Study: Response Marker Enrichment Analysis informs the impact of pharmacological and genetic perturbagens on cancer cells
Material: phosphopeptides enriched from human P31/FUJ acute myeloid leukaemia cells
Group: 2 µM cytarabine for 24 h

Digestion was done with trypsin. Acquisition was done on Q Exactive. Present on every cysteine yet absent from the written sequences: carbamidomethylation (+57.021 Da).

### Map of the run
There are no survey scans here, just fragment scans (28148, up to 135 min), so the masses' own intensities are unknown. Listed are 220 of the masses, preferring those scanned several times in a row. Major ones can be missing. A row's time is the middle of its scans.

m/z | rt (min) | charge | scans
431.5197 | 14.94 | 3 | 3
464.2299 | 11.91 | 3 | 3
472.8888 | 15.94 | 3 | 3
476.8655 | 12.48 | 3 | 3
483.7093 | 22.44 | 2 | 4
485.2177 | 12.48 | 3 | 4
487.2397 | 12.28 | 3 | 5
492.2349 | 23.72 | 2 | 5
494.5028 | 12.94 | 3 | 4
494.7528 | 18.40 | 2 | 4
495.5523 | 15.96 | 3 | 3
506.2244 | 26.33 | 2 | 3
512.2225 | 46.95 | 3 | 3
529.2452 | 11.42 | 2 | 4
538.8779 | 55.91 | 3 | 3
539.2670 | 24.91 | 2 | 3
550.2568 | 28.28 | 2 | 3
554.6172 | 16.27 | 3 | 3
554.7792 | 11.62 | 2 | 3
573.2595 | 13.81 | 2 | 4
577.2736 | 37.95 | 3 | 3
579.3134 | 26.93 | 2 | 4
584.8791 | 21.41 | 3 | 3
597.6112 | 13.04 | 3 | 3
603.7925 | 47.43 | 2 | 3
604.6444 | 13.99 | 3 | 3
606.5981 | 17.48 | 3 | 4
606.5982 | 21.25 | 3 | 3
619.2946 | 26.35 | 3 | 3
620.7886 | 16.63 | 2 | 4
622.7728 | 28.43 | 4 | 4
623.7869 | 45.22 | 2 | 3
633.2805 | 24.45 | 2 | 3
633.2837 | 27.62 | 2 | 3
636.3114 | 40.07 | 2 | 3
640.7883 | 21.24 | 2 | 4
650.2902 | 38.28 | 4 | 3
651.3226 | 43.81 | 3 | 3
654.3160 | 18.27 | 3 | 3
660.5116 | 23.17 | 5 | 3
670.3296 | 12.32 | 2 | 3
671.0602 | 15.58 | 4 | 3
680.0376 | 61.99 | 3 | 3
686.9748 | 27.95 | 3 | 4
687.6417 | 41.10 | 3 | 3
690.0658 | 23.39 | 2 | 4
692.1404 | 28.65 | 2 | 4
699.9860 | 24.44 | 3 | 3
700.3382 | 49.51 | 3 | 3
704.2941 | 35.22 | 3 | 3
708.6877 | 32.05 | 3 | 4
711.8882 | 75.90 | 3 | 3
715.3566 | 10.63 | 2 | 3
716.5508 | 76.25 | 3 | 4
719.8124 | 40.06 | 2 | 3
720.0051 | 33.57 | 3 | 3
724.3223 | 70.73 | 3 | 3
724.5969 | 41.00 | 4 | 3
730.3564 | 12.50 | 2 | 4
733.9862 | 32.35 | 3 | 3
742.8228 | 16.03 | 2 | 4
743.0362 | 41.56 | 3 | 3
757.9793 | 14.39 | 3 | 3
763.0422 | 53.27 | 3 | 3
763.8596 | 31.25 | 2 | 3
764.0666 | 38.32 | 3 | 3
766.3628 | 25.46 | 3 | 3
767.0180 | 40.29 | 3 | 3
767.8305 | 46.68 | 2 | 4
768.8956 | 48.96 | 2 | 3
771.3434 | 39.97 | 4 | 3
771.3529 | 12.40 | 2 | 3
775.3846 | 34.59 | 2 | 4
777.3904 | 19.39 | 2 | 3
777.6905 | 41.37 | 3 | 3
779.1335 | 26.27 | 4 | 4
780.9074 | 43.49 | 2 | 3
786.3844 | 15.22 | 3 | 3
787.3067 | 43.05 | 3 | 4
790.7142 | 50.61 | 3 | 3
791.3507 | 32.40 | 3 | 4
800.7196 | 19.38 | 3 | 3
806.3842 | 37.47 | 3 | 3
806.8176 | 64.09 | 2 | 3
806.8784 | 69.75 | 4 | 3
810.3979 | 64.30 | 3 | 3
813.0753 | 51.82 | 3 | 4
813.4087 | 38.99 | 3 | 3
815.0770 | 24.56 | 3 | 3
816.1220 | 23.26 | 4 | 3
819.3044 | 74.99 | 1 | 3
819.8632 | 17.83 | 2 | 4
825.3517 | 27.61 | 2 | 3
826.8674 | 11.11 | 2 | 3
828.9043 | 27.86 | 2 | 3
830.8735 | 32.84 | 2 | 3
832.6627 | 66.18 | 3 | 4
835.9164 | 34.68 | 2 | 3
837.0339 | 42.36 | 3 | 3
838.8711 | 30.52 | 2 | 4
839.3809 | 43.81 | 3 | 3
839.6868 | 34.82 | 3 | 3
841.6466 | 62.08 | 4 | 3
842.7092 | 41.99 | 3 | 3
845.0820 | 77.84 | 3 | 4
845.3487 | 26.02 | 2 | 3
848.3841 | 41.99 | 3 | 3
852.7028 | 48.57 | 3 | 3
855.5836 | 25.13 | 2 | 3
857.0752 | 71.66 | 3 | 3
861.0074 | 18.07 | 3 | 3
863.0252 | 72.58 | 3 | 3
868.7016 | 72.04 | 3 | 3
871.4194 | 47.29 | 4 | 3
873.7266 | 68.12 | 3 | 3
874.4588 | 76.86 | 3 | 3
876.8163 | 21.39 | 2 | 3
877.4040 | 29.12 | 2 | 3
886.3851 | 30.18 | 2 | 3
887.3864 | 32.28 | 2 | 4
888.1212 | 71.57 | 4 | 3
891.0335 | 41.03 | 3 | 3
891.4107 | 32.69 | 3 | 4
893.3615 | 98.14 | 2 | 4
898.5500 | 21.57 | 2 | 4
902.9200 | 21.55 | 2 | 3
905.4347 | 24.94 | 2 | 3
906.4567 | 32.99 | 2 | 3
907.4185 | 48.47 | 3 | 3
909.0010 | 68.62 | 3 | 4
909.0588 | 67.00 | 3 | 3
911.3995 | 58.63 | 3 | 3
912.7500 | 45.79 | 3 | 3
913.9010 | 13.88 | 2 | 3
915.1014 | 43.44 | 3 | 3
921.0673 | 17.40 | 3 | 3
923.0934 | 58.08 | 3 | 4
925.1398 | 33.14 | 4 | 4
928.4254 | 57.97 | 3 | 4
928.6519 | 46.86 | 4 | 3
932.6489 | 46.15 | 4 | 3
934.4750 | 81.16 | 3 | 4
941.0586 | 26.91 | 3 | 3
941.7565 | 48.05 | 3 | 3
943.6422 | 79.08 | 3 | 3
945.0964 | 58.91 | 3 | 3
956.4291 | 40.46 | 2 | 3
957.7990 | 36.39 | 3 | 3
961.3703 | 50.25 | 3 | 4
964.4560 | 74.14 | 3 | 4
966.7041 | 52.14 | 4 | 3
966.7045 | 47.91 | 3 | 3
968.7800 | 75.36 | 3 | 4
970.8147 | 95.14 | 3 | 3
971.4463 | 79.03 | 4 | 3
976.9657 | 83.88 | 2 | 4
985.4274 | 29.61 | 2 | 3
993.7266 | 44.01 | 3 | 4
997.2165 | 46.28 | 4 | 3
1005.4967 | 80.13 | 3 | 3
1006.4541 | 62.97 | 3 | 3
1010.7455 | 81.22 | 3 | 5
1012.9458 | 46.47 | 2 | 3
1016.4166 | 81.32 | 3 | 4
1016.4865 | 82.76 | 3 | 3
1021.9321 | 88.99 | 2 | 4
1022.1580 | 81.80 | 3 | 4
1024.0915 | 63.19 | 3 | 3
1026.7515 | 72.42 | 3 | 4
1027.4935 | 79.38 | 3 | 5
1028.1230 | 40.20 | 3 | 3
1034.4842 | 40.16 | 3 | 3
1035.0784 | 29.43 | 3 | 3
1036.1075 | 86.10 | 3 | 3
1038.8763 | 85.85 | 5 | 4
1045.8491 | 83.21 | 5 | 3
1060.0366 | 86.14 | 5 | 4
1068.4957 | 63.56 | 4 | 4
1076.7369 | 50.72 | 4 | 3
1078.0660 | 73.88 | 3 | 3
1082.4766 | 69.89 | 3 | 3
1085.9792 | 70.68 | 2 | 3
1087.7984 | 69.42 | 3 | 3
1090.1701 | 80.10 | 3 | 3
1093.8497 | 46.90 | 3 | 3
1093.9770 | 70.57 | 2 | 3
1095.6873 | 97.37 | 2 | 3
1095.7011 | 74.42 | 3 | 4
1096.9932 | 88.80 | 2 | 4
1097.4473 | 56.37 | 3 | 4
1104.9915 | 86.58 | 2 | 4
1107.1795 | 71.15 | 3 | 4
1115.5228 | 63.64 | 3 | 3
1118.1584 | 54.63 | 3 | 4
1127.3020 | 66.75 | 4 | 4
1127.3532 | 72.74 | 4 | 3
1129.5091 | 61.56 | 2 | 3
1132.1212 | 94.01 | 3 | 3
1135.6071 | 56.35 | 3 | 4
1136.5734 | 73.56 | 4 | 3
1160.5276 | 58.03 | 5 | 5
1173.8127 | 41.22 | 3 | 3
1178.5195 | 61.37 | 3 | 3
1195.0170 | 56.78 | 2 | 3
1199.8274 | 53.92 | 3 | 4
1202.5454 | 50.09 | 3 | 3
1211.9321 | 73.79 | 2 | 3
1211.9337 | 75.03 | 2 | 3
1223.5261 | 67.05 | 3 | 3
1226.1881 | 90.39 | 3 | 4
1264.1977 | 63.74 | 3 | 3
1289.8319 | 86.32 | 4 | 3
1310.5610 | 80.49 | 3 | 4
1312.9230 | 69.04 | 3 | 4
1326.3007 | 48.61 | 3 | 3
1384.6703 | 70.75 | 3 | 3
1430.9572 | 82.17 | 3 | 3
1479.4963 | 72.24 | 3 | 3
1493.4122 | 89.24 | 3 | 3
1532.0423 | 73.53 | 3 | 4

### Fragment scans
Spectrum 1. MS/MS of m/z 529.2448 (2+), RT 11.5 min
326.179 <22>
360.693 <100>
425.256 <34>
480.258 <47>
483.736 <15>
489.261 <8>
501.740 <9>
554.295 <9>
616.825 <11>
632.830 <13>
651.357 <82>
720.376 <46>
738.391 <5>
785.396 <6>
Possible peptides: {"(pyro)-QKS(ph)PEIHR": "confident, 99%"}
Protein: Bcl-2-associated transcription factor 1 (BCLAF1, Q9NYF8)
Peak annotations:
326.179 <22> y5(2+)
360.693 <100> y6-H3PO4(2+)
425.256 <34> y3
480.258 <47> parent-H3PO4(2+)
483.736 <15> ?
489.261 <8> ?
501.740 <9> ?
554.295 <9> y4
616.825 <11> ?
632.830 <13> ?
651.357 <82> y5
720.376 <46> y6-H3PO4
738.391 <5> ?
785.396 <6> b7-H3PO4

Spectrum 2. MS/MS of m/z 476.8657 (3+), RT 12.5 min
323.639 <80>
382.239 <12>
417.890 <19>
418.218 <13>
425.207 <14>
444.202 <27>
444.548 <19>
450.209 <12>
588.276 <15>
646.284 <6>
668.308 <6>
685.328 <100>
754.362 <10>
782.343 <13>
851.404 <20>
Possible peptides: {"RRS(ph)PS(ph)PYYSR": "confident, 99%"}
Protein: Transformer-2 protein homolog alpha (TRA2A, Q13595) (or a close relative)
Peak annotations:
323.639 <80> b5-H3PO4(2+)
382.239 <12> b3-H3PO4
417.890 <19> ?
418.218 <13> ?
425.207 <14> y3
444.202 <27> parent-H3PO4(3+)
444.548 <19> ?
450.209 <12> ?
588.276 <15> y4
646.284 <6> b5-H3PO4
668.308 <6> y5-NH3
685.328 <100> y5
754.362 <10> y6-H3PO4
782.343 <13> ?
851.404 <20> y7-H3PO4

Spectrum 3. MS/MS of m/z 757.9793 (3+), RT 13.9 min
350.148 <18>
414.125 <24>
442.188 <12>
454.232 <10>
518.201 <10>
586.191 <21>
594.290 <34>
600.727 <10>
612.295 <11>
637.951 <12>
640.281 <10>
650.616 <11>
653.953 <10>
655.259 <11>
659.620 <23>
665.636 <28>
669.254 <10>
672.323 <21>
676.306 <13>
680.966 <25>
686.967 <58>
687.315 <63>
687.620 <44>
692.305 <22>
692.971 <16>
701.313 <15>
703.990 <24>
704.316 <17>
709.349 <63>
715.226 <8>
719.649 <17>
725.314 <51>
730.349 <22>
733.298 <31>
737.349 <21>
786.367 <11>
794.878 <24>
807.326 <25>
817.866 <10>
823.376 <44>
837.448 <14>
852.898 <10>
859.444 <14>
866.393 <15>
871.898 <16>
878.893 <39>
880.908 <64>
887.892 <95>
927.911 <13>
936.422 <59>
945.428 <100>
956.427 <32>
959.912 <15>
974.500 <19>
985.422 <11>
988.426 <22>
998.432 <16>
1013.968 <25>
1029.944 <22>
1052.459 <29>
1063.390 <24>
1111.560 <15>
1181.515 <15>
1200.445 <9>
Possible peptides: {"M(ox)HEGDEGPGHHHKPGLGEGT(ph)P": "confident, 99%"}
Protein: Protein S100-A9 (S100A9, P06702)
Peak annotations:
350.148 <18> ?
414.125 <24> ?
442.188 <12> y5-H3PO4
454.232 <10> ?
518.201 <10> ?
586.191 <21> b5
594.290 <34> ?
600.727 <10> b11(2+)
612.295 <11> y7-H3PO4
637.951 <12> ?
640.281 <10> ?
650.616 <11> ?
653.953 <10> ?
655.259 <11> ?
659.620 <23> ?
665.636 <28> ?
669.254 <10> b12(2+)
672.323 <21> ?
676.306 <13> ?
680.966 <25> ?
686.967 <58> ?
687.315 <63> ?
687.620 <44> ?
692.305 <22> ?
692.971 <16> ?
701.313 <15> ?
703.990 <24> ?
704.316 <17> ?
709.349 <63> y8-H3PO4
715.226 <8> b6
719.649 <17> ?
725.314 <51> parent-H3PO4(3+)
730.349 <22> ?
733.298 <31> b13(2+)
737.349 <21> ?
786.367 <11> ?
794.878 <24> y16-H3PO4(2+)
807.326 <25> y8
817.866 <10> ?
823.376 <44> ?
837.448 <14> y9-H3PO4
852.898 <10> ?
859.444 <14> ?
866.393 <15> ?
871.898 <16> ?
878.893 <39> ?
880.908 <64> y18-H3PO4(2+)
887.892 <95> ?
927.911 <13> ?
936.422 <59> ?
945.428 <100> y19-H3PO4(2+)
956.427 <32> ?
959.912 <15> b18(2+)
974.500 <19> y10-H3PO4
985.422 <11> ?
988.426 <22> b19(2+)
998.432 <16> ?
1013.968 <25> y20-H3PO4(2+)
1029.944 <22> b20-H3PO4(2+)
1052.459 <29> ?
1063.390 <24> b10
1111.560 <15> y11-H3PO4
1181.515 <15> ?
1200.445 <9> b11

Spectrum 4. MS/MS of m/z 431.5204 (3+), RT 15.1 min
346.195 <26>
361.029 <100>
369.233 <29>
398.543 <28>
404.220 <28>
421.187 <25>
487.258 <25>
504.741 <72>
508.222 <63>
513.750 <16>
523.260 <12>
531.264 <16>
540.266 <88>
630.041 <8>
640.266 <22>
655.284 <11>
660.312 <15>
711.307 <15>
Possible peptides: {"KRS(ph)EGFSMDR": "probable, 90%"}
Protein: Hepatoma-derived growth factor-related protein 2 (HDGFL2, Q7Z4V5)
Peak annotations:
346.195 <26> ?
361.029 <100> ?
369.233 <29> ?
398.543 <28> ?
404.220 <28> ?
421.187 <25> y3
487.258 <25> ?
504.741 <72> ?
508.222 <63> y4
513.750 <16> ?
523.260 <12> ?
531.264 <16> ?
540.266 <88> ?
630.041 <8> ?
640.266 <22> ?
655.284 <11> y5
660.312 <15> ?
711.307 <15> ?

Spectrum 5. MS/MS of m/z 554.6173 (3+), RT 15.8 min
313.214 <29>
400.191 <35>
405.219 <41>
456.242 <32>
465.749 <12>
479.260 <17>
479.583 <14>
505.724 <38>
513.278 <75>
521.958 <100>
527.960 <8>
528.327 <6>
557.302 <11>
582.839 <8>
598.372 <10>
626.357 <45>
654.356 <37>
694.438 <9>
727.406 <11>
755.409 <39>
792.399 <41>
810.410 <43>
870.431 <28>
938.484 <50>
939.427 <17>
Possible peptides: {"RAGDLLEDS(ph)PKRPK": "probable, 90%"}
Protein: Hepatoma-derived growth factor (HDGF, P51858)
Peak annotations:
313.214 <29> y5(2+)
400.191 <35> b4
405.219 <41> ?
456.242 <32> ?
465.749 <12> ?
479.260 <17> ?
479.583 <14> ?
505.724 <38> ?
513.278 <75> b5
521.958 <100> parent-H3PO4(3+)
527.960 <8> ?
528.327 <6> ?
557.302 <11> ?
582.839 <8> y10-H3PO4(2+)
598.372 <10> ?
626.357 <45> b6
654.356 <37> ?
694.438 <9> y6-H3PO4
727.406 <11> a7
755.409 <39> b7
792.399 <41> y6
810.410 <43> ?
870.431 <28> b8
938.484 <50> ?
939.427 <17> ?

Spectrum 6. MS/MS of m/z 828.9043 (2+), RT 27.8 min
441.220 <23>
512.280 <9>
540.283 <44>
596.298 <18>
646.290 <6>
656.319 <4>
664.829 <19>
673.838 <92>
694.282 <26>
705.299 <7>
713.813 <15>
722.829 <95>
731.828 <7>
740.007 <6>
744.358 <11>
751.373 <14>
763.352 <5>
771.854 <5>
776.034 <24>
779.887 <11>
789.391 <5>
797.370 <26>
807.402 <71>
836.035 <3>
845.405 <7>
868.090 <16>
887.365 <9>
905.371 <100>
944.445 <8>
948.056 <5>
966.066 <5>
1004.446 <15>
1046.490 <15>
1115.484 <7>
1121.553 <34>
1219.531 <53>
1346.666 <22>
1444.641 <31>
Possible peptides: {"IVPQSQVPNPES(ph)PGK": "probable, 90%"}
Protein: YEATS domain-containing protein 2 (YEATS2, Q9ULM3)
Peak annotations:
441.220 <23> ?
512.280 <9> ?
540.283 <44> ?
596.298 <18> y6-H3PO4
646.290 <6> ?
656.319 <4> ?
664.829 <19> ?
673.838 <92> y13-H3PO4(2+)
694.282 <26> y6
705.299 <7> ?
713.813 <15> y13-H2O(2+)
722.829 <95> y13(2+)
731.828 <7> ?
740.007 <6> ?
744.358 <11> ?
751.373 <14> ?
763.352 <5> y14-H2O(2+)
771.854 <5> ?
776.034 <24> ?
779.887 <11> ?
789.391 <5> ?
797.370 <26> ?
807.402 <71> y8-H3PO4
836.035 <3> ?
845.405 <7> ?
868.090 <16> ?
887.365 <9> y8-H2O
905.371 <100> y8
944.445 <8> ?
948.056 <5> ?
966.066 <5> ?
1004.446 <15> y9
1046.490 <15> ?
1115.484 <7> y10-NH3
1121.553 <34> y11-H3PO4
1219.531 <53> y11
1346.666 <22> y13-H3PO4
1444.641 <31> y13

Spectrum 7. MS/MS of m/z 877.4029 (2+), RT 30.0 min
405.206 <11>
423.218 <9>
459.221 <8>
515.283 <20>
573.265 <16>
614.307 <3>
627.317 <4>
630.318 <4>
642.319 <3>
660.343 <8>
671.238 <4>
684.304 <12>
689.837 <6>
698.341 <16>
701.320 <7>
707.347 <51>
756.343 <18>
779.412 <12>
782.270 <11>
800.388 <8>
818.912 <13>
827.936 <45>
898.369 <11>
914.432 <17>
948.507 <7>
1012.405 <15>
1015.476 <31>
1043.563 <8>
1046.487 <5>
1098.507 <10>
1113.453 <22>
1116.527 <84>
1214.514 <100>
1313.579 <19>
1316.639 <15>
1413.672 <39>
Possible peptides: {"ELPTVTTNVQNS(ph)QDK": "confident, 99%"}
Protein: RAD51-associated protein 1 (RAD51AP1, Q96B01)
Peak annotations:
405.206 <11> ?
423.218 <9> b4-H2O
459.221 <8> y4-H3PO4
515.283 <20> ?
573.265 <16> y5-H3PO4
614.307 <3> ?
627.317 <4> ?
630.318 <4> ?
642.319 <3> ?
660.343 <8> ?
671.238 <4> y5
684.304 <12> ?
689.837 <6> ?
698.341 <16> ?
701.320 <7> y6-H3PO4
707.347 <51> y13-H3PO4(2+)
756.343 <18> y13(2+)
779.412 <12> ?
782.270 <11> y6-NH3
800.388 <8> y7-H3PO4
818.912 <13> ?
827.936 <45> ?
898.369 <11> y7
914.432 <17> y8-H3PO4
948.507 <7> ?
1012.405 <15> y8
1015.476 <31> y9-H3PO4
1043.563 <8> ?
1046.487 <5> ?
1098.507 <10> ?
1113.453 <22> y9
1116.527 <84> y10-H3PO4
1214.514 <100> y10
1313.579 <19> y11
1316.639 <15> y12-H3PO4
1413.672 <39> y13-H3PO4

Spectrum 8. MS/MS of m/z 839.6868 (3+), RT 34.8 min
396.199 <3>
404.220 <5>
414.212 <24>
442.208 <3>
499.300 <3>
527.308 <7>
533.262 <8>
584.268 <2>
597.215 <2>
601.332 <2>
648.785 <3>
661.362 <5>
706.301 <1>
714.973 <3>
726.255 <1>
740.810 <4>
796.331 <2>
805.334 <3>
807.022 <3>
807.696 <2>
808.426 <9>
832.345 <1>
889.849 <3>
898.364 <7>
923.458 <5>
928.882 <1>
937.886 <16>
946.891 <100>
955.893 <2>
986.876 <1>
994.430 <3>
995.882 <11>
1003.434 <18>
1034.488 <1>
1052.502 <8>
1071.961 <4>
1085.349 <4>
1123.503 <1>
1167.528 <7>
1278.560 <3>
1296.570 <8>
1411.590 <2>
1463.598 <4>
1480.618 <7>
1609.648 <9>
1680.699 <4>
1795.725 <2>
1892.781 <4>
Possible peptides: {"IYHLPDAES(ph)DEDEDFKEQTR": "confident, 99%"}
Protein: Septin-2 (SEPTIN2, Q15019)
Peak annotations:
396.199 <3> b3-H2O
404.220 <5> y3
414.212 <24> b3
442.208 <3> ?
499.300 <3> ?
527.308 <7> ?
533.262 <8> y4
584.268 <2> y9(2+)
597.215 <2> ?
601.332 <2> ?
648.785 <3> y10(2+)
661.362 <5> y5
706.301 <1> y11(2+)
714.973 <3> ?
726.255 <1> ?
740.810 <4> y12-H3PO4(2+)
796.331 <2> ?
805.334 <3> y13-H3PO4(2+)
807.022 <3> parent-H3PO4(3+)
807.696 <2> ?
808.426 <9> y6
832.345 <1> ?
889.849 <3> y14(2+)
898.364 <7> y15-H3PO4(2+)
923.458 <5> y7
928.882 <1> ?
937.886 <16> ?
946.891 <100> y16-H3PO4(2+)
955.893 <2> ?
986.876 <1> y16-H2O(2+)
994.430 <3> ?
995.882 <11> y16(2+)
1003.434 <18> y17-H3PO4(2+)
1034.488 <1> y8-H2O
1052.502 <8> y8
1071.961 <4> y18-H3PO4(2+)
1085.349 <4> ?
1123.503 <1> b10-H3PO4
1167.528 <7> y9
1278.560 <3> y10-H2O
1296.570 <8> y10
1411.590 <2> y11
1463.598 <4> ?
1480.618 <7> y12-H3PO4
1609.648 <9> y13-H3PO4
1680.699 <4> y14-H3PO4
1795.725 <2> y15-H3PO4
1892.781 <4> y16-H3PO4

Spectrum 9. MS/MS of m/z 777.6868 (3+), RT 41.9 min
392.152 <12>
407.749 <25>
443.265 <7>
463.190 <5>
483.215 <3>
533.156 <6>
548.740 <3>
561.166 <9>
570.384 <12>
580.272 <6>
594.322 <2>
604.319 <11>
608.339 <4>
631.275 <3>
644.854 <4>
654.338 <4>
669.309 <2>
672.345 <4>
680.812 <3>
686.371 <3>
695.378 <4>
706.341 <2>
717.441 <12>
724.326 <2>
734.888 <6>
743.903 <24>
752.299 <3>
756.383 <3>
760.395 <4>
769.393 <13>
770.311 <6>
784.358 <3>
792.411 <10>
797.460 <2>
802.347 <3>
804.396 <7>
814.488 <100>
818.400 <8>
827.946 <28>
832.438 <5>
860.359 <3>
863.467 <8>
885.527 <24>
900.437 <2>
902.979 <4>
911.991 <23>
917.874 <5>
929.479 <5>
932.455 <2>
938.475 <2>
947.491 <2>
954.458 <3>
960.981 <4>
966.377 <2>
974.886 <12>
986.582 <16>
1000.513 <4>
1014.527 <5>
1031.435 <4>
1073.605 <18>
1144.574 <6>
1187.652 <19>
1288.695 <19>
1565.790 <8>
Possible peptides: {"ENS(ph)PAVS(ph)PTTNSTAPFGLKPR": "confident, 98%"}
Protein: Leucine-rich repeat and calponin homology domain-containing protein 1 (LRCH1, Q9Y2L9)
Peak annotations:
392.152 <12> ?
407.749 <25> y7(2+)
443.265 <7> y8(2+)
463.190 <5> ?
483.215 <3> ?
533.156 <6> ?
548.740 <3> ?
561.166 <9> b5-H2O
570.384 <12> ?
580.272 <6> b6-H3PO4
594.322 <2> y11(2+)
604.319 <11> ?
608.339 <4> ?
631.275 <3> ?
644.854 <4> y12(2+)
654.338 <4> ?
669.309 <2> ?
672.345 <4> ?
680.812 <3> ?
686.371 <3> y13-H2O(2+)
695.378 <4> y13(2+)
706.341 <2> ?
717.441 <12> y6
724.326 <2> ?
734.888 <6> y14-H2O(2+)
743.903 <24> y14(2+)
752.299 <3> ?
756.383 <3> ?
760.395 <4> ?
769.393 <13> ?
770.311 <6> ?
784.358 <3> ?
792.411 <10> ?
797.460 <2> y7-NH3
802.347 <3> ?
804.396 <7> ?
814.488 <100> y7
818.400 <8> y15-H2O(2+)
827.946 <28> y16-H3PO4(2+)
832.438 <5> ?
860.359 <3> ?
863.467 <8> y17-H3PO4(2+)
885.527 <24> y8
900.437 <2> ?
902.979 <4> ?
911.991 <23> y18-H3PO4(2+)
917.874 <5> ?
929.479 <5> ?
932.455 <2> ?
938.475 <2> ?
947.491 <2> ?
954.458 <3> ?
960.981 <4> y18(2+)
966.377 <2> ?
974.886 <12> ?
986.582 <16> y9
1000.513 <4> ?
1014.527 <5> ?
1031.435 <4> ?
1073.605 <18> y10
1144.574 <6> ?
1187.652 <19> y11
1288.695 <19> y12
1565.790 <8> ?

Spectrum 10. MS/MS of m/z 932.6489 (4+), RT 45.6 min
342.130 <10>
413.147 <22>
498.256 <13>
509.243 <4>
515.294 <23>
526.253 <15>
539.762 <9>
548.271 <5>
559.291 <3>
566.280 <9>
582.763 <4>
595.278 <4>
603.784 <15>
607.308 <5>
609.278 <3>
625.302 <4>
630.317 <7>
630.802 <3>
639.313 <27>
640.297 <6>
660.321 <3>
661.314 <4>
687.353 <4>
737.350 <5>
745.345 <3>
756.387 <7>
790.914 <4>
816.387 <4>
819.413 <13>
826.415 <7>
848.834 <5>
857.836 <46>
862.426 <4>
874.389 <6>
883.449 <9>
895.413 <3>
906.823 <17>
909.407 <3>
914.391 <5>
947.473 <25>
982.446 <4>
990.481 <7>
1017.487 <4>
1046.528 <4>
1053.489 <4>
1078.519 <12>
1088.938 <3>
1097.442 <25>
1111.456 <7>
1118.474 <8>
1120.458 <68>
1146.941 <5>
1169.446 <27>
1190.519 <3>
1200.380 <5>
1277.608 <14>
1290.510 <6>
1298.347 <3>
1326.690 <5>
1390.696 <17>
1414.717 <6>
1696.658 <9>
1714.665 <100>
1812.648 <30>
Possible peptides: {"M(ox)LPHAPGVQMQAIPEDAIPEES(ph)GDEDEDDPDKR": "probable, 90%"}
Protein: Histone deacetylase 1 (HDAC1, Q13547)
Peak annotations:
342.130 <10> int(PED)
413.147 <22> ?
498.256 <13> ?
509.243 <4> ?
515.294 <23> y4
526.253 <15> int(PEDAI)
539.762 <9> b10(2+)
548.271 <5> b5-H2O
559.291 <3> ?
566.280 <9> b5
582.763 <4> ?
595.278 <4> b11-NH3(2+)
603.784 <15> b11(2+)
607.308 <5> ?
609.278 <3> ?
625.302 <4> ?
630.317 <7> y5
630.802 <3> b12-NH3(2+)
639.313 <27> b12(2+)
640.297 <6> ?
660.321 <3> ?
661.314 <4> ?
687.353 <4> ?
737.350 <5> ?
745.345 <3> y6
756.387 <7> ?
790.914 <4> ?
816.387 <4> ?
819.413 <13> b8
826.415 <7> ?
848.834 <5> ?
857.836 <46> y15-H3PO4(2+)
862.426 <4> ?
874.389 <6> y7
883.449 <9> ?
895.413 <3> ?
906.823 <17> y15(2+)
909.407 <3> ?
914.391 <5> y16-H3PO4(2+)
947.473 <25> b9
982.446 <4> ?
990.481 <7> ?
1017.487 <4> ?
1046.528 <4> ?
1053.489 <4> ?
1078.519 <12> b10
1088.938 <3> ?
1097.442 <25> ?
1111.456 <7> ?
1118.474 <8> y9
1120.458 <68> y20-H3PO4(2+)
1146.941 <5> ?
1169.446 <27> y20(2+)
1190.519 <3> ?
1200.380 <5> ?
1277.608 <14> b12
1290.510 <6> y11
1298.347 <3> ?
1326.690 <5> b13-CH4SO
1390.696 <17> b13
1414.717 <6> ?
1696.658 <9> ?
1714.665 <100> y15-H3PO4
1812.648 <30> y15

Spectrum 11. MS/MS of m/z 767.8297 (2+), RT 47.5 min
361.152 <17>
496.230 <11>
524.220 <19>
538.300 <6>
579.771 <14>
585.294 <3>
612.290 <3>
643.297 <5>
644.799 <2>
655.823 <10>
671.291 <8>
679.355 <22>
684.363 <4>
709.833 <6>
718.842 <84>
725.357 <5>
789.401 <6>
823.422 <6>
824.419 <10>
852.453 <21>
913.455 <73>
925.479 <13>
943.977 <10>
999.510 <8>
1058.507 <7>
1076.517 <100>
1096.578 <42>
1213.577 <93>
Possible peptides: {"GS(ph)PHYFSPFRPY": "confident, 99%"}
Protein: Serine/arginine-rich splicing factor 9 (SRSF9, Q13242)
Peak annotations:
361.152 <17> ?
496.230 <11> ?
524.220 <19> b5-H3PO4
538.300 <6> ?
579.771 <14> b10-H3PO4(2+)
585.294 <3> ?
612.290 <3> ?
643.297 <5> ?
644.799 <2> ?
655.823 <10> y10(2+)
671.291 <8> b6-H3PO4
679.355 <22> y5
684.363 <4> ?
709.833 <6> ?
718.842 <84> parent-H3PO4(2+)
725.357 <5> ?
789.401 <6> ?
823.422 <6> ?
824.419 <10> ?
852.453 <21> ?
913.455 <73> y7
925.479 <13> ?
943.977 <10> ?
999.510 <8> ?
1058.507 <7> y8-H2O
1076.517 <100> y8
1096.578 <42> ?
1213.577 <93> y9

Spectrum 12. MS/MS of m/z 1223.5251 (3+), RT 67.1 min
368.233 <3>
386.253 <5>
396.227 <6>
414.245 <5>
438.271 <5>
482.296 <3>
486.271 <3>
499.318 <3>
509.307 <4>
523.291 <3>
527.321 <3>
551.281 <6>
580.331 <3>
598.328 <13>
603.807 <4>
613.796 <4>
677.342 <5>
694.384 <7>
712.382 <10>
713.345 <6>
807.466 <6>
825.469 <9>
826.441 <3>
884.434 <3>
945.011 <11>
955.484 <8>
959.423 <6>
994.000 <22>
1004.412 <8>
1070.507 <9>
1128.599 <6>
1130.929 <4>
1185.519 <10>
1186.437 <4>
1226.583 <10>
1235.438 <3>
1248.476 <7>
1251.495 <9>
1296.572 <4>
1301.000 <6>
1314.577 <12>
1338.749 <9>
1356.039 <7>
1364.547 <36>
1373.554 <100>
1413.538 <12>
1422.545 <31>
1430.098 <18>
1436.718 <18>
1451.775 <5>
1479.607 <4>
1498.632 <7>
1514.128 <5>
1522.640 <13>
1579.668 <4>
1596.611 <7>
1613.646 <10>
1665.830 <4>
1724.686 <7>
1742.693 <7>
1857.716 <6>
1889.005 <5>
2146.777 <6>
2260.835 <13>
Possible peptides: {"LGGSVLGQIPFLQNCEDEDS(ph)DEDDELDSVQHK": "confident, 99%"}
Protein: Striatin-4 (STRN4, Q9NRL3)
Peak annotations:
368.233 <3> ?
386.253 <5> ?
396.227 <6> b5-H2O
414.245 <5> ?
438.271 <5> ?
482.296 <3> ?
486.271 <3> int(QIPF)
499.318 <3> ?
509.307 <4> b6-H2O
523.291 <3> ?
527.321 <3> b6
551.281 <6> ?
580.331 <3> y5-H2O
598.328 <13> y5
603.807 <4> ?
613.796 <4> ?
677.342 <5> ?
694.384 <7> b8-H2O
712.382 <10> ?
713.345 <6> y6
807.466 <6> b9-H2O
825.469 <9> b9
826.441 <3> y7
884.434 <3> ?
945.011 <11> ?
955.484 <8> y8
959.423 <6> ?
994.000 <22> ?
1004.412 <8> ?
1070.507 <9> y9
1128.599 <6> ?
1130.929 <4> y19-H3PO4(2+)
1185.519 <10> y10
1186.437 <4> ?
1226.583 <10> ?
1235.438 <3> y20-NH3(2+)
1248.476 <7> ?
1251.495 <9> y21-H3PO4(2+)
1296.572 <4> y11-H2O
1301.000 <6> ?
1314.577 <12> y11
1338.749 <9> ?
1356.039 <7> ?
1364.547 <36> ?
1373.554 <100> y23-H3PO4(2+)
1413.538 <12> y23-H2O(2+)
1422.545 <31> y23(2+)
1430.098 <18> y24-H3PO4(2+)
1436.718 <18> ?
1451.775 <5> ?
1479.607 <4> ?
1498.632 <7> y13-H3PO4
1514.128 <5> ?
1522.640 <13> y26-H3PO4(2+)
1579.668 <4> ?
1596.611 <7> y13
1613.646 <10> y14-H3PO4
1665.830 <4> ?
1724.686 <7> ?
1742.693 <7> y15-H3PO4
1857.716 <6> y16-H3PO4
1889.005 <5> ?
2146.777 <6> y18-H3PO4
2260.835 <13> y19-H3PO4

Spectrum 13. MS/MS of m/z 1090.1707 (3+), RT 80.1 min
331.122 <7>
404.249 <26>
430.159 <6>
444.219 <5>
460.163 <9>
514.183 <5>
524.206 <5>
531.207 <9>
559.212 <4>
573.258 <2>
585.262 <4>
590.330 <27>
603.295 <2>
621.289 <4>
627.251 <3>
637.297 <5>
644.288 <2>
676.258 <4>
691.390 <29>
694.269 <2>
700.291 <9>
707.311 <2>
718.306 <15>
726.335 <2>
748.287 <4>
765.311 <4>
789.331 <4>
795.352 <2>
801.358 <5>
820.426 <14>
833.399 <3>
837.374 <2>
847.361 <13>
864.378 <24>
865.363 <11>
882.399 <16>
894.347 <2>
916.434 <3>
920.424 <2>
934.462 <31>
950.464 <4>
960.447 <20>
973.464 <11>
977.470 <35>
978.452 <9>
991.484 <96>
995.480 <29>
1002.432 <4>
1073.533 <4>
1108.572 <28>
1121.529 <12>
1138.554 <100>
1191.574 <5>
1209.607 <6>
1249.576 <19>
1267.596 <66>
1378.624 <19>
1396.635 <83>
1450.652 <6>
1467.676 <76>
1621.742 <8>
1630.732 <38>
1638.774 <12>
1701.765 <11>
Possible peptides: {"SGTIFDNFLITNDEAYAEEFGNETWGVTK": "confident, 99%"}
Protein: Calreticulin (CALR, P27797)
Peak annotations:
331.122 <7> int(TND)
404.249 <26> y4
430.159 <6> int(NDEA)
444.219 <5> ?
460.163 <9> ?
514.183 <5> ?
524.206 <5> ?
531.207 <9> ?
559.212 <4> ?
573.258 <2> ?
585.262 <4> ?
590.330 <27> y5
603.295 <2> ?
621.289 <4> b6
627.251 <3> ?
637.297 <5> ?
644.288 <2> ?
676.258 <4> ?
691.390 <29> y6
694.269 <2> ?
700.291 <9> ?
707.311 <2> ?
718.306 <15> b7-NH3
726.335 <2> ?
748.287 <4> ?
765.311 <4> ?
789.331 <4> ?
795.352 <2> ?
801.358 <5> ?
820.426 <14> y7
833.399 <3> ?
837.374 <2> ?
847.361 <13> ?
864.378 <24> b8-H2O
865.363 <11> b8-NH3
882.399 <16> b8
894.347 <2> ?
916.434 <3> ?
920.424 <2> ?
934.462 <31> y8
950.464 <4> ?
960.447 <20> ?
973.464 <11> y9-H2O
977.470 <35> b9-H2O
978.452 <9> b9-NH3
991.484 <96> y9
995.480 <29> b9
1002.432 <4> ?
1073.533 <4> ?
1108.572 <28> b10
1121.529 <12> y10-NH3
1138.554 <100> y10
1191.574 <5> ?
1209.607 <6> b11
1249.576 <19> y11-H2O
1267.596 <66> y11
1378.624 <19> y12-H2O
1396.635 <83> y12
1450.652 <6> y13-NH3
1467.676 <76> y13
1621.742 <8> b15-NH3
1630.732 <38> y14
1638.774 <12> b15
1701.765 <11> y15

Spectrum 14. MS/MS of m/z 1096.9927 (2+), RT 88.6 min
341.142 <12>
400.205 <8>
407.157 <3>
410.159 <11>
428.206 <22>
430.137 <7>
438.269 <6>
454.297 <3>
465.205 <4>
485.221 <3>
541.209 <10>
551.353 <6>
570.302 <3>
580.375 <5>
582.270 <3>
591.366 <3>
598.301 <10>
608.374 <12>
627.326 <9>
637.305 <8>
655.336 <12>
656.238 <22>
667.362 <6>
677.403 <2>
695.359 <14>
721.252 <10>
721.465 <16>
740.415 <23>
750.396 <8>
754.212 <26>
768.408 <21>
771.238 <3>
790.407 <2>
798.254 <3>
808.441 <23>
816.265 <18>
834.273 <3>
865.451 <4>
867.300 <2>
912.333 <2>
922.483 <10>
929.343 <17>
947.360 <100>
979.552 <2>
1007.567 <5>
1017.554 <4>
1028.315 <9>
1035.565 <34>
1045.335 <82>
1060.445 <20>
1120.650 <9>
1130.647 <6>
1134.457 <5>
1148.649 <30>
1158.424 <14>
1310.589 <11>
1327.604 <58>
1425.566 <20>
Possible peptides: {"GLGLPGCIPGLLPENS(ph)MDCI": "probable, 90%"}
Protein: Histone chaperone ASF1B (ASF1B, Q9NVP2)
Peak annotations:
341.142 <12> ?
400.205 <8> ?
407.157 <3> y3
410.159 <11> ?
428.206 <22> ?
430.137 <7> ?
438.269 <6> b5
454.297 <3> ?
465.205 <4> ?
485.221 <3> ?
541.209 <10> ?
551.353 <6> ?
570.302 <3> ?
580.375 <5> ?
582.270 <3> int(PGCIPG)
591.366 <3> ?
598.301 <10> ?
608.374 <12> ?
627.326 <9> a7
637.305 <8> b7-H2O
655.336 <12> b7
656.238 <22> ?
667.362 <6> ?
677.403 <2> ?
695.359 <14> ?
721.252 <10> y6-H3PO4
721.465 <16> ?
740.415 <23> a8
750.396 <8> b8-H2O
754.212 <26> int(PENS(ph)MD)
768.408 <21> b8
771.238 <3> ?
790.407 <2> ?
798.254 <3> ?
808.441 <23> ?
816.265 <18> ?
834.273 <3> ?
865.451 <4> b9
867.300 <2> ?
912.333 <2> ?
922.483 <10> b10
929.343 <17> ?
947.360 <100> y8-H3PO4
979.552 <2> ?
1007.567 <5> a11
1017.554 <4> b11-H2O
1028.315 <9> y8-NH3
1035.565 <34> b11
1045.335 <82> y8
1060.445 <20> y9-H3PO4
1120.650 <9> a12
1130.647 <6> b12-H2O
1134.457 <5> ?
1148.649 <30> b12
1158.424 <14> y9
1310.589 <11> ?
1327.604 <58> y12-H3PO4
1425.566 <20> y12

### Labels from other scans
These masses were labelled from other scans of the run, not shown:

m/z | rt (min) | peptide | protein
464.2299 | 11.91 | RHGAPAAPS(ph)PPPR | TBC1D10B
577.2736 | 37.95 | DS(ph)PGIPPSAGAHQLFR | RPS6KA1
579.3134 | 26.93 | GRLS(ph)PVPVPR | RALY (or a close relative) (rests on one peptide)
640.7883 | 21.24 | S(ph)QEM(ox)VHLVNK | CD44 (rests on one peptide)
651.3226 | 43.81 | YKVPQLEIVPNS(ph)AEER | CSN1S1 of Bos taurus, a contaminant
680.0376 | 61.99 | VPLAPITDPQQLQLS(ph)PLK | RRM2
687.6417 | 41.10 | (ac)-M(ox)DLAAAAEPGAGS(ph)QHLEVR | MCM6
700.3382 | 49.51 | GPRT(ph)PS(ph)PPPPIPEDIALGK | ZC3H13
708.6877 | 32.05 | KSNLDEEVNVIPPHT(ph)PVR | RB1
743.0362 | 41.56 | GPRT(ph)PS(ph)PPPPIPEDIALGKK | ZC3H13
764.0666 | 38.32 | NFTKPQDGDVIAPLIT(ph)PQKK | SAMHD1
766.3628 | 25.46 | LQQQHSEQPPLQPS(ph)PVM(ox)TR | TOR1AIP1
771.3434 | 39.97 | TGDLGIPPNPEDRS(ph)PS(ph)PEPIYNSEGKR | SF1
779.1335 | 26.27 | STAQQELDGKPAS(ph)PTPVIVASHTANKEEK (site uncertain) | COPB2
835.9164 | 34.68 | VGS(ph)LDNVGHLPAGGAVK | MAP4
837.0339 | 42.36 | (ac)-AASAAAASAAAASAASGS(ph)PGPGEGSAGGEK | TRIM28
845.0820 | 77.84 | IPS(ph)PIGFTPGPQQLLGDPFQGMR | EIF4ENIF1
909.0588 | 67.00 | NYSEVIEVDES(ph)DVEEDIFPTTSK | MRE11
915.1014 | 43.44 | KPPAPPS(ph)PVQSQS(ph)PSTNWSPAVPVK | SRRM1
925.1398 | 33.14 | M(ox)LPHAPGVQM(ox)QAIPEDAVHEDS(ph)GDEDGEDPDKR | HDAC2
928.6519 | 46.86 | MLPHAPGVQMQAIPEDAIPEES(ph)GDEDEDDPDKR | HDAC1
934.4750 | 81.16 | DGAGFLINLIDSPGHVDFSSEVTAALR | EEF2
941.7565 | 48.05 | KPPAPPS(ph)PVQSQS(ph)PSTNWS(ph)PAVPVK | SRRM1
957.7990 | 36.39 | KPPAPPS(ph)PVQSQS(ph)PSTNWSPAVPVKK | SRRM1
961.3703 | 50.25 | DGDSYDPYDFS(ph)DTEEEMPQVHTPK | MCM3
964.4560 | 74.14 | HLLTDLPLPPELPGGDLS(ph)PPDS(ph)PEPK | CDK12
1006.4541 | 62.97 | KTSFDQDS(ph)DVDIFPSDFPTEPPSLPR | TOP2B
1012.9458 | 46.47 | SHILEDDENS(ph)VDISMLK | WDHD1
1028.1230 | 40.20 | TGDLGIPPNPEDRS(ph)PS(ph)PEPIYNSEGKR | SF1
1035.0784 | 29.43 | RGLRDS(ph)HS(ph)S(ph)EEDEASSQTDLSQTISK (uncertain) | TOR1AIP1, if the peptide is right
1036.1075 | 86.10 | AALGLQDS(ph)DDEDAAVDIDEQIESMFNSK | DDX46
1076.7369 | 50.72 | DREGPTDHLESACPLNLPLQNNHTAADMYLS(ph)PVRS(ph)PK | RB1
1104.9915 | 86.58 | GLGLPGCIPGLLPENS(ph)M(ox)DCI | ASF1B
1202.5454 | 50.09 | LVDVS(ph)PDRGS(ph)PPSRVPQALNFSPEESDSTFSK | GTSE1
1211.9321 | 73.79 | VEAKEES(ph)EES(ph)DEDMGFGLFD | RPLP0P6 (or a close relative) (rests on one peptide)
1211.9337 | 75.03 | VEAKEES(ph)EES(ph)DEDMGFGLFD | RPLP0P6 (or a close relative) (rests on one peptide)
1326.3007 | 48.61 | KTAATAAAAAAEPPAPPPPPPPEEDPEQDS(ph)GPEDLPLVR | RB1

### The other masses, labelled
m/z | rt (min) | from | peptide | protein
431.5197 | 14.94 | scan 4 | KRS(ph)EGFSMDR | HDGFL2
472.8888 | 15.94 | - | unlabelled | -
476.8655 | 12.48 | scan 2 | RRS(ph)PS(ph)PYYSR | TRA2A (or a close relative)
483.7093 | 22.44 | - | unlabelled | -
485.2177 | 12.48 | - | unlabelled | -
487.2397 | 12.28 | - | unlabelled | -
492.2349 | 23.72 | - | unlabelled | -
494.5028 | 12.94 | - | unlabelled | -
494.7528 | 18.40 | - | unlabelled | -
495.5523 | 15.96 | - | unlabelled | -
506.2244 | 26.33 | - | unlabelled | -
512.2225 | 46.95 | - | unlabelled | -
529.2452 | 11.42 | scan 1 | (pyro)-QKS(ph)PEIHR | BCLAF1
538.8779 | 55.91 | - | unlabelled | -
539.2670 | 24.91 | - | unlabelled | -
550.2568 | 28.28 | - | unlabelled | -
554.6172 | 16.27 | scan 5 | RAGDLLEDS(ph)PKRPK | HDGF
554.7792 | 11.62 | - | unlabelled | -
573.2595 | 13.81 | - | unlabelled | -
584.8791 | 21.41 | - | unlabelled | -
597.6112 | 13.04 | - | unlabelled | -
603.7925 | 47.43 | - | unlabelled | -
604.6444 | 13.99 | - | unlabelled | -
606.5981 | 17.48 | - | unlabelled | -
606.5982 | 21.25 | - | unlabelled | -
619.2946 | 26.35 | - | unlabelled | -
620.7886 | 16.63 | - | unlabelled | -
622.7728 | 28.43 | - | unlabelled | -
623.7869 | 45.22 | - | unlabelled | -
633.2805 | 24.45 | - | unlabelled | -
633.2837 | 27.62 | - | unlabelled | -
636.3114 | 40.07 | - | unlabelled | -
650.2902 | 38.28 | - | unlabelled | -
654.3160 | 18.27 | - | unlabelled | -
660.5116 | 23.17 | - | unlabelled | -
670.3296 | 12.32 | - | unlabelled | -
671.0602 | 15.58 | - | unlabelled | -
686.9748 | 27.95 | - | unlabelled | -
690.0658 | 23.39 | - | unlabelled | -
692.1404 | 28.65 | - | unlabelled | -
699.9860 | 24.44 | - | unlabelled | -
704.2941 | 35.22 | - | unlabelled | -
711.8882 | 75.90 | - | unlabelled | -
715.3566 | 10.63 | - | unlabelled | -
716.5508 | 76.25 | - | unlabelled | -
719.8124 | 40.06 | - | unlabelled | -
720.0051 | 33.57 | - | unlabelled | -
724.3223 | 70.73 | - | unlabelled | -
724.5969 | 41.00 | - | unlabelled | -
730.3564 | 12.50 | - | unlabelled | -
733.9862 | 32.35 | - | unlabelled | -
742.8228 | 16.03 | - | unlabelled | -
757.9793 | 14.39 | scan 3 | M(ox)HEGDEGPGHHHKPGLGEGT(ph)P | S100A9
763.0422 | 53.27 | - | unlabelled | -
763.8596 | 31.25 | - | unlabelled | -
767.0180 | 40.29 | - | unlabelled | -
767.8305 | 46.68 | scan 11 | GS(ph)PHYFSPFRPY | SRSF9
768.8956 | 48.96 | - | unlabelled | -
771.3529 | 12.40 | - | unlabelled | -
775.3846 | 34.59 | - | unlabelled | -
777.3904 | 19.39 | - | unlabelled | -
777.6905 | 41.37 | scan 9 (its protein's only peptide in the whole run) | ENS(ph)PAVS(ph)PTTNSTAPFGLKPR | LRCH1 (rests on one peptide)
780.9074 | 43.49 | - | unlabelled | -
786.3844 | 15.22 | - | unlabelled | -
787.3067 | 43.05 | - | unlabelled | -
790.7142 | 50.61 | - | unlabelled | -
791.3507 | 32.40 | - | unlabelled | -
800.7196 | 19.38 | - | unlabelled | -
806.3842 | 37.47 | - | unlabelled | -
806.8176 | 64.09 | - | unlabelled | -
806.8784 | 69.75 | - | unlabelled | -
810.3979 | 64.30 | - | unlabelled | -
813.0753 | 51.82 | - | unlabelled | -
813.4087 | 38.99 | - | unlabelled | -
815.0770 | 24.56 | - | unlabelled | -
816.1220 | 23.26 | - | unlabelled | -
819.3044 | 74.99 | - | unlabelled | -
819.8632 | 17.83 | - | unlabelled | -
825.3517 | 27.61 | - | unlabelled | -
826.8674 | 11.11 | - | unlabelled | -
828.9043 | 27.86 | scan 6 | IVPQSQVPNPES(ph)PGK | YEATS2
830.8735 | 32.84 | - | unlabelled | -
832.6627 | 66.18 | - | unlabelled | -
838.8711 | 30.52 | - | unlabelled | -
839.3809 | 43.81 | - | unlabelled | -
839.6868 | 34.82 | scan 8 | IYHLPDAES(ph)DEDEDFKEQTR | SEPTIN2
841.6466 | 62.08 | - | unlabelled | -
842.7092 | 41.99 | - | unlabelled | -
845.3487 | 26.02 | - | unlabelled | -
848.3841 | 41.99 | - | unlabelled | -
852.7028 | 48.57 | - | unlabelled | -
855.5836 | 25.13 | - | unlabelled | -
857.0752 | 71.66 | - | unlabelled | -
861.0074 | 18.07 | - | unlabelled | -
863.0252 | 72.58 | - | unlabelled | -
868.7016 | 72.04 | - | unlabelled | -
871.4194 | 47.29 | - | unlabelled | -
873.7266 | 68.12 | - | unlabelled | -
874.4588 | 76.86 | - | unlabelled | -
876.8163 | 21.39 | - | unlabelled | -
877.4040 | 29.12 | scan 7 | ELPTVTTNVQNS(ph)QDK | RAD51AP1
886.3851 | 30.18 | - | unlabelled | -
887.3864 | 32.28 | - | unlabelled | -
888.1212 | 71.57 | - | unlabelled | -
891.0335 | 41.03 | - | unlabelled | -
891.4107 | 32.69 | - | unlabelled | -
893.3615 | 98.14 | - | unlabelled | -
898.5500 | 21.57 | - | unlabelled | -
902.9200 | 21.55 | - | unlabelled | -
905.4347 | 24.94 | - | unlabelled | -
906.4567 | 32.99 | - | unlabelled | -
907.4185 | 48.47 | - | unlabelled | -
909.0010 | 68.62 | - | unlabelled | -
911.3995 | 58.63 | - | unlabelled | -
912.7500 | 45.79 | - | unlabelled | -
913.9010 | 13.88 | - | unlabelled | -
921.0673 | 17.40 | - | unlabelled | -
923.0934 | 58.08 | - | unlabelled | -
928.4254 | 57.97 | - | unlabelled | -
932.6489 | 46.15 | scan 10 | M(ox)LPHAPGVQMQAIPEDAIPEES(ph)GDEDEDDPDKR | HDAC1
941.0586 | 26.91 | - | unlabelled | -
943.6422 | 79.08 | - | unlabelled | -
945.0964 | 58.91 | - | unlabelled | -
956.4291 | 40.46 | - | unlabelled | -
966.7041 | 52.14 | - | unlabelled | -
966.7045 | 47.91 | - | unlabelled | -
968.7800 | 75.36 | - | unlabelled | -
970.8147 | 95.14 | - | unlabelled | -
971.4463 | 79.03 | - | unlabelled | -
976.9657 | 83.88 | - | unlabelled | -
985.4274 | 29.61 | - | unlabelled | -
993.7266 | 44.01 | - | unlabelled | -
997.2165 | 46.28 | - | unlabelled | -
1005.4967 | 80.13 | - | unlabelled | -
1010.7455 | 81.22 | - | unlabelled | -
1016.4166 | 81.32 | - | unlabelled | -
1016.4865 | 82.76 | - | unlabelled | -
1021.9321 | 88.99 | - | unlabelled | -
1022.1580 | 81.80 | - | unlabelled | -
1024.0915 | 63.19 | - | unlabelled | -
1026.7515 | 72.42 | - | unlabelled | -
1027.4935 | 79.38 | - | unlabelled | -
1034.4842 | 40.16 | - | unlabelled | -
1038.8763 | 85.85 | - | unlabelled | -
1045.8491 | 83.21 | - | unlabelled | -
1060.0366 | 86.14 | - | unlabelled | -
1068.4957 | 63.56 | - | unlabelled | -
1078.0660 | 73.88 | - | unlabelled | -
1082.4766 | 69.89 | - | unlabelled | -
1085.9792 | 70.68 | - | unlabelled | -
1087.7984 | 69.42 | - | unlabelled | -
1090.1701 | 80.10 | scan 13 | SGTIFDNFLITNDEAYAEEFGNETWGVTK | CALR
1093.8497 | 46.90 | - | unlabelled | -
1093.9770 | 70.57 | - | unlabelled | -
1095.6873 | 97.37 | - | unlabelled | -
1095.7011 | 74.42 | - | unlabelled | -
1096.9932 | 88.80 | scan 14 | GLGLPGCIPGLLPENS(ph)MDCI | ASF1B
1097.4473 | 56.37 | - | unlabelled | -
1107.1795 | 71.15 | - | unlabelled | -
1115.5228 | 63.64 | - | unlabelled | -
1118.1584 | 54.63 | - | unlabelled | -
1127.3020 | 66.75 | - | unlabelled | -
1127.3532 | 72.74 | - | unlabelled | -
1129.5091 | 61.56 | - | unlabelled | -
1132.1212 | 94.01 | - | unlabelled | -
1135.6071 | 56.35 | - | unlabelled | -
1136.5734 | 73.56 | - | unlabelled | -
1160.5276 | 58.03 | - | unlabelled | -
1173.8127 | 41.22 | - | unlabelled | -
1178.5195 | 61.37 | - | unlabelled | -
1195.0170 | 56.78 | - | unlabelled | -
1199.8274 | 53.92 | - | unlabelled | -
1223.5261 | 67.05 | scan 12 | LGGSVLGQIPFLQNCEDEDS(ph)DEDDELDSVQHK | STRN4
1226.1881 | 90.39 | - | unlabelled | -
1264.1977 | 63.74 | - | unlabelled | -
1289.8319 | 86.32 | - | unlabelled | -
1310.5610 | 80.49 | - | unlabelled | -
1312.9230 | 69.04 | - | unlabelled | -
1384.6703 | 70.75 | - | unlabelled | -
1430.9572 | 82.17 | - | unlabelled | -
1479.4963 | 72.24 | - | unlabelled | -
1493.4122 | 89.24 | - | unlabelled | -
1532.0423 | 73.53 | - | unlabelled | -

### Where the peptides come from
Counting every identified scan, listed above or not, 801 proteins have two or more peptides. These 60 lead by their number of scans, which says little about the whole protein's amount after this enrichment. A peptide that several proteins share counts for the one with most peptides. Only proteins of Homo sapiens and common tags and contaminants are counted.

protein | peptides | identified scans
Nucleophosmin (NPM1, P06748) | 18 | 223
Serine/arginine repetitive matrix protein 2 (SRRM2, Q9UQ35) | 42 | 115
Retinoblastoma-associated protein (RB1, P06400) | 16 | 87
Heterogeneous nuclear ribonucleoprotein U (HNRNPU, Q00839) | 10 | 61
Eukaryotic translation initiation factor 4E-binding protein 1 (EIF4EBP1, Q13541) | 5 | 50
Lymphocyte-specific protein 1 (LSP1, P33241) | 5 | 50
Hsp90 co-chaperone Cdc37 (CDC37, Q16543) | 3 | 46
Serine/arginine repetitive matrix protein 1 (SRRM1, Q8IYB3) | 16 | 43
Actin, cytoplasmic 2 (ACTG1, P63261) | 14 | 38
Cofilin-1 (CFL1, P23528) | 5 | 37
Bcl-2-associated transcription factor 1 (BCLAF1, Q9NYF8) | 15 | 36
Histone deacetylase 2 (HDAC2, Q92769) | 3 | 36
Alpha-2-HS-glycoprotein (AHSG, P12763, Bos taurus), a common contaminant | 2 | 36
Transcription intermediary factor 1-beta (TRIM28, Q13263) | 9 | 34
Large ribosomal subunit protein P2 (RPLP2, P05387) | 3 | 33
Protein LSM14 homolog A (LSM14A, Q8ND56) | 8 | 32
Stathmin (STMN1, P16949) | 6 | 29
Protein S100-A9 (S100A9, P06702) | 4 | 29
DNA topoisomerase 2-beta (TOP2B, Q02880) | 11 | 28
Eukaryotic translation initiation factor 2 subunit 2 (EIF2S2, P20042) | 6 | 28
Elongation factor 1-alpha 1 (EEF1A1, P68104) (or a close relative) | 5 | 28
Poly(rC)-binding protein 1 (PCBP1, Q15365) | 3 | 28
Reticulon-4 (RTN4, Q9NQC3) | 3 | 28
Chromosome alignment-maintaining phosphoprotein 1 (CHAMP1, Q96JM3) | 13 | 27
Interferon regulatory factor 2-binding protein 2 (IRF2BP2, Q7Z5L9) | 8 | 27
Prostaglandin E synthase 3 (PTGES3, Q15185) | 7 | 27
Histone H1.5 (H1-5, P16401) | 5 | 27
DNA replication licensing factor MCM2 (MCM2, P49736) | 7 | 26
La-related protein 1 (LARP1, Q6PKG0) | 12 | 25
Probable ATP-dependent RNA helicase DDX46 (DDX46, Q7L014) | 2 | 25
Plastin-2 (LCP1, P13796) | 15 | 24
Alpha-S1-casein (CSN1S1, P02662, Bos taurus), a common contaminant | 5 | 24
WD repeat and HMG-box DNA-binding protein 1 (WDHD1, O75717) | 8 | 23
Zyxin (ZYX, Q15942) | 6 | 23
Zinc finger CCCH domain-containing protein 13 (ZC3H13, Q5T200) | 11 | 22
Rho guanine nucleotide exchange factor 2 (ARHGEF2, Q92974) | 5 | 22
RAS protein activator like-3 (RASAL3, Q86YV0) | 10 | 21
Heat shock protein HSP 90-beta (HSP90AB1, P08238) | 10 | 21
Histone deacetylase 1 (HDAC1, Q13547) | 3 | 21
Insulin receptor substrate 2 (IRS2, Q9Y4H2) | 11 | 20
Extended synaptotagmin-2 (ESYT2, A0FGR8) | 3 | 20
Myosin-9 (MYH9, P35579) | 8 | 19
Heterogeneous nuclear ribonucleoprotein K (HNRNPK, P61978) | 7 | 19
Glyceraldehyde-3-phosphate dehydrogenase (GAPDH, P04406) | 5 | 19
ATP-binding cassette sub-family F member 1 (ABCF1, Q8NE71) | 5 | 19
TP53-binding protein 1 (TP53BP1, Q12888) | 15 | 18
Alpha-enolase (ENO1, P06733) | 8 | 18
Nuclear ubiquitous casein and cyclin-dependent kinase substrate 1 (NUCKS1, Q9H1E3) | 7 | 18
Splicing factor, arginine/serine-rich 19 (SCAF1, Q9H7N4) | 7 | 18
Splicing factor 1 (SF1, Q15637) | 2 | 18
Thyroid hormone receptor-associated protein 3 (THRAP3, Q9Y2W1) | 10 | 17
Treacle protein (TCOF1, Q13428) | 10 | 17
Zinc finger C3HC-type protein 1 (ZC3HC1, Q86WB0) | 8 | 17
Ubiquitin-associated protein 2-like (UBAP2L, Q14157) | 7 | 17
Heat shock cognate 71 kDa protein (HSPA8, P11142) | 6 | 17
Torsin-1A-interacting protein 1 (TOR1AIP1, Q5JTV8) | 5 | 17
Sister chromatid cohesion protein PDS5 homolog B (PDS5B, Q9NTI5) | 5 | 17
Ribosomal protein S6 kinase alpha-1 (RPS6KA1, Q15418) | 4 | 17
Alpha-S2-casein (CSN1S2, P02663, Bos taurus), a common contaminant | 4 | 17
Calnexin (CANX, P27824) | 3 | 17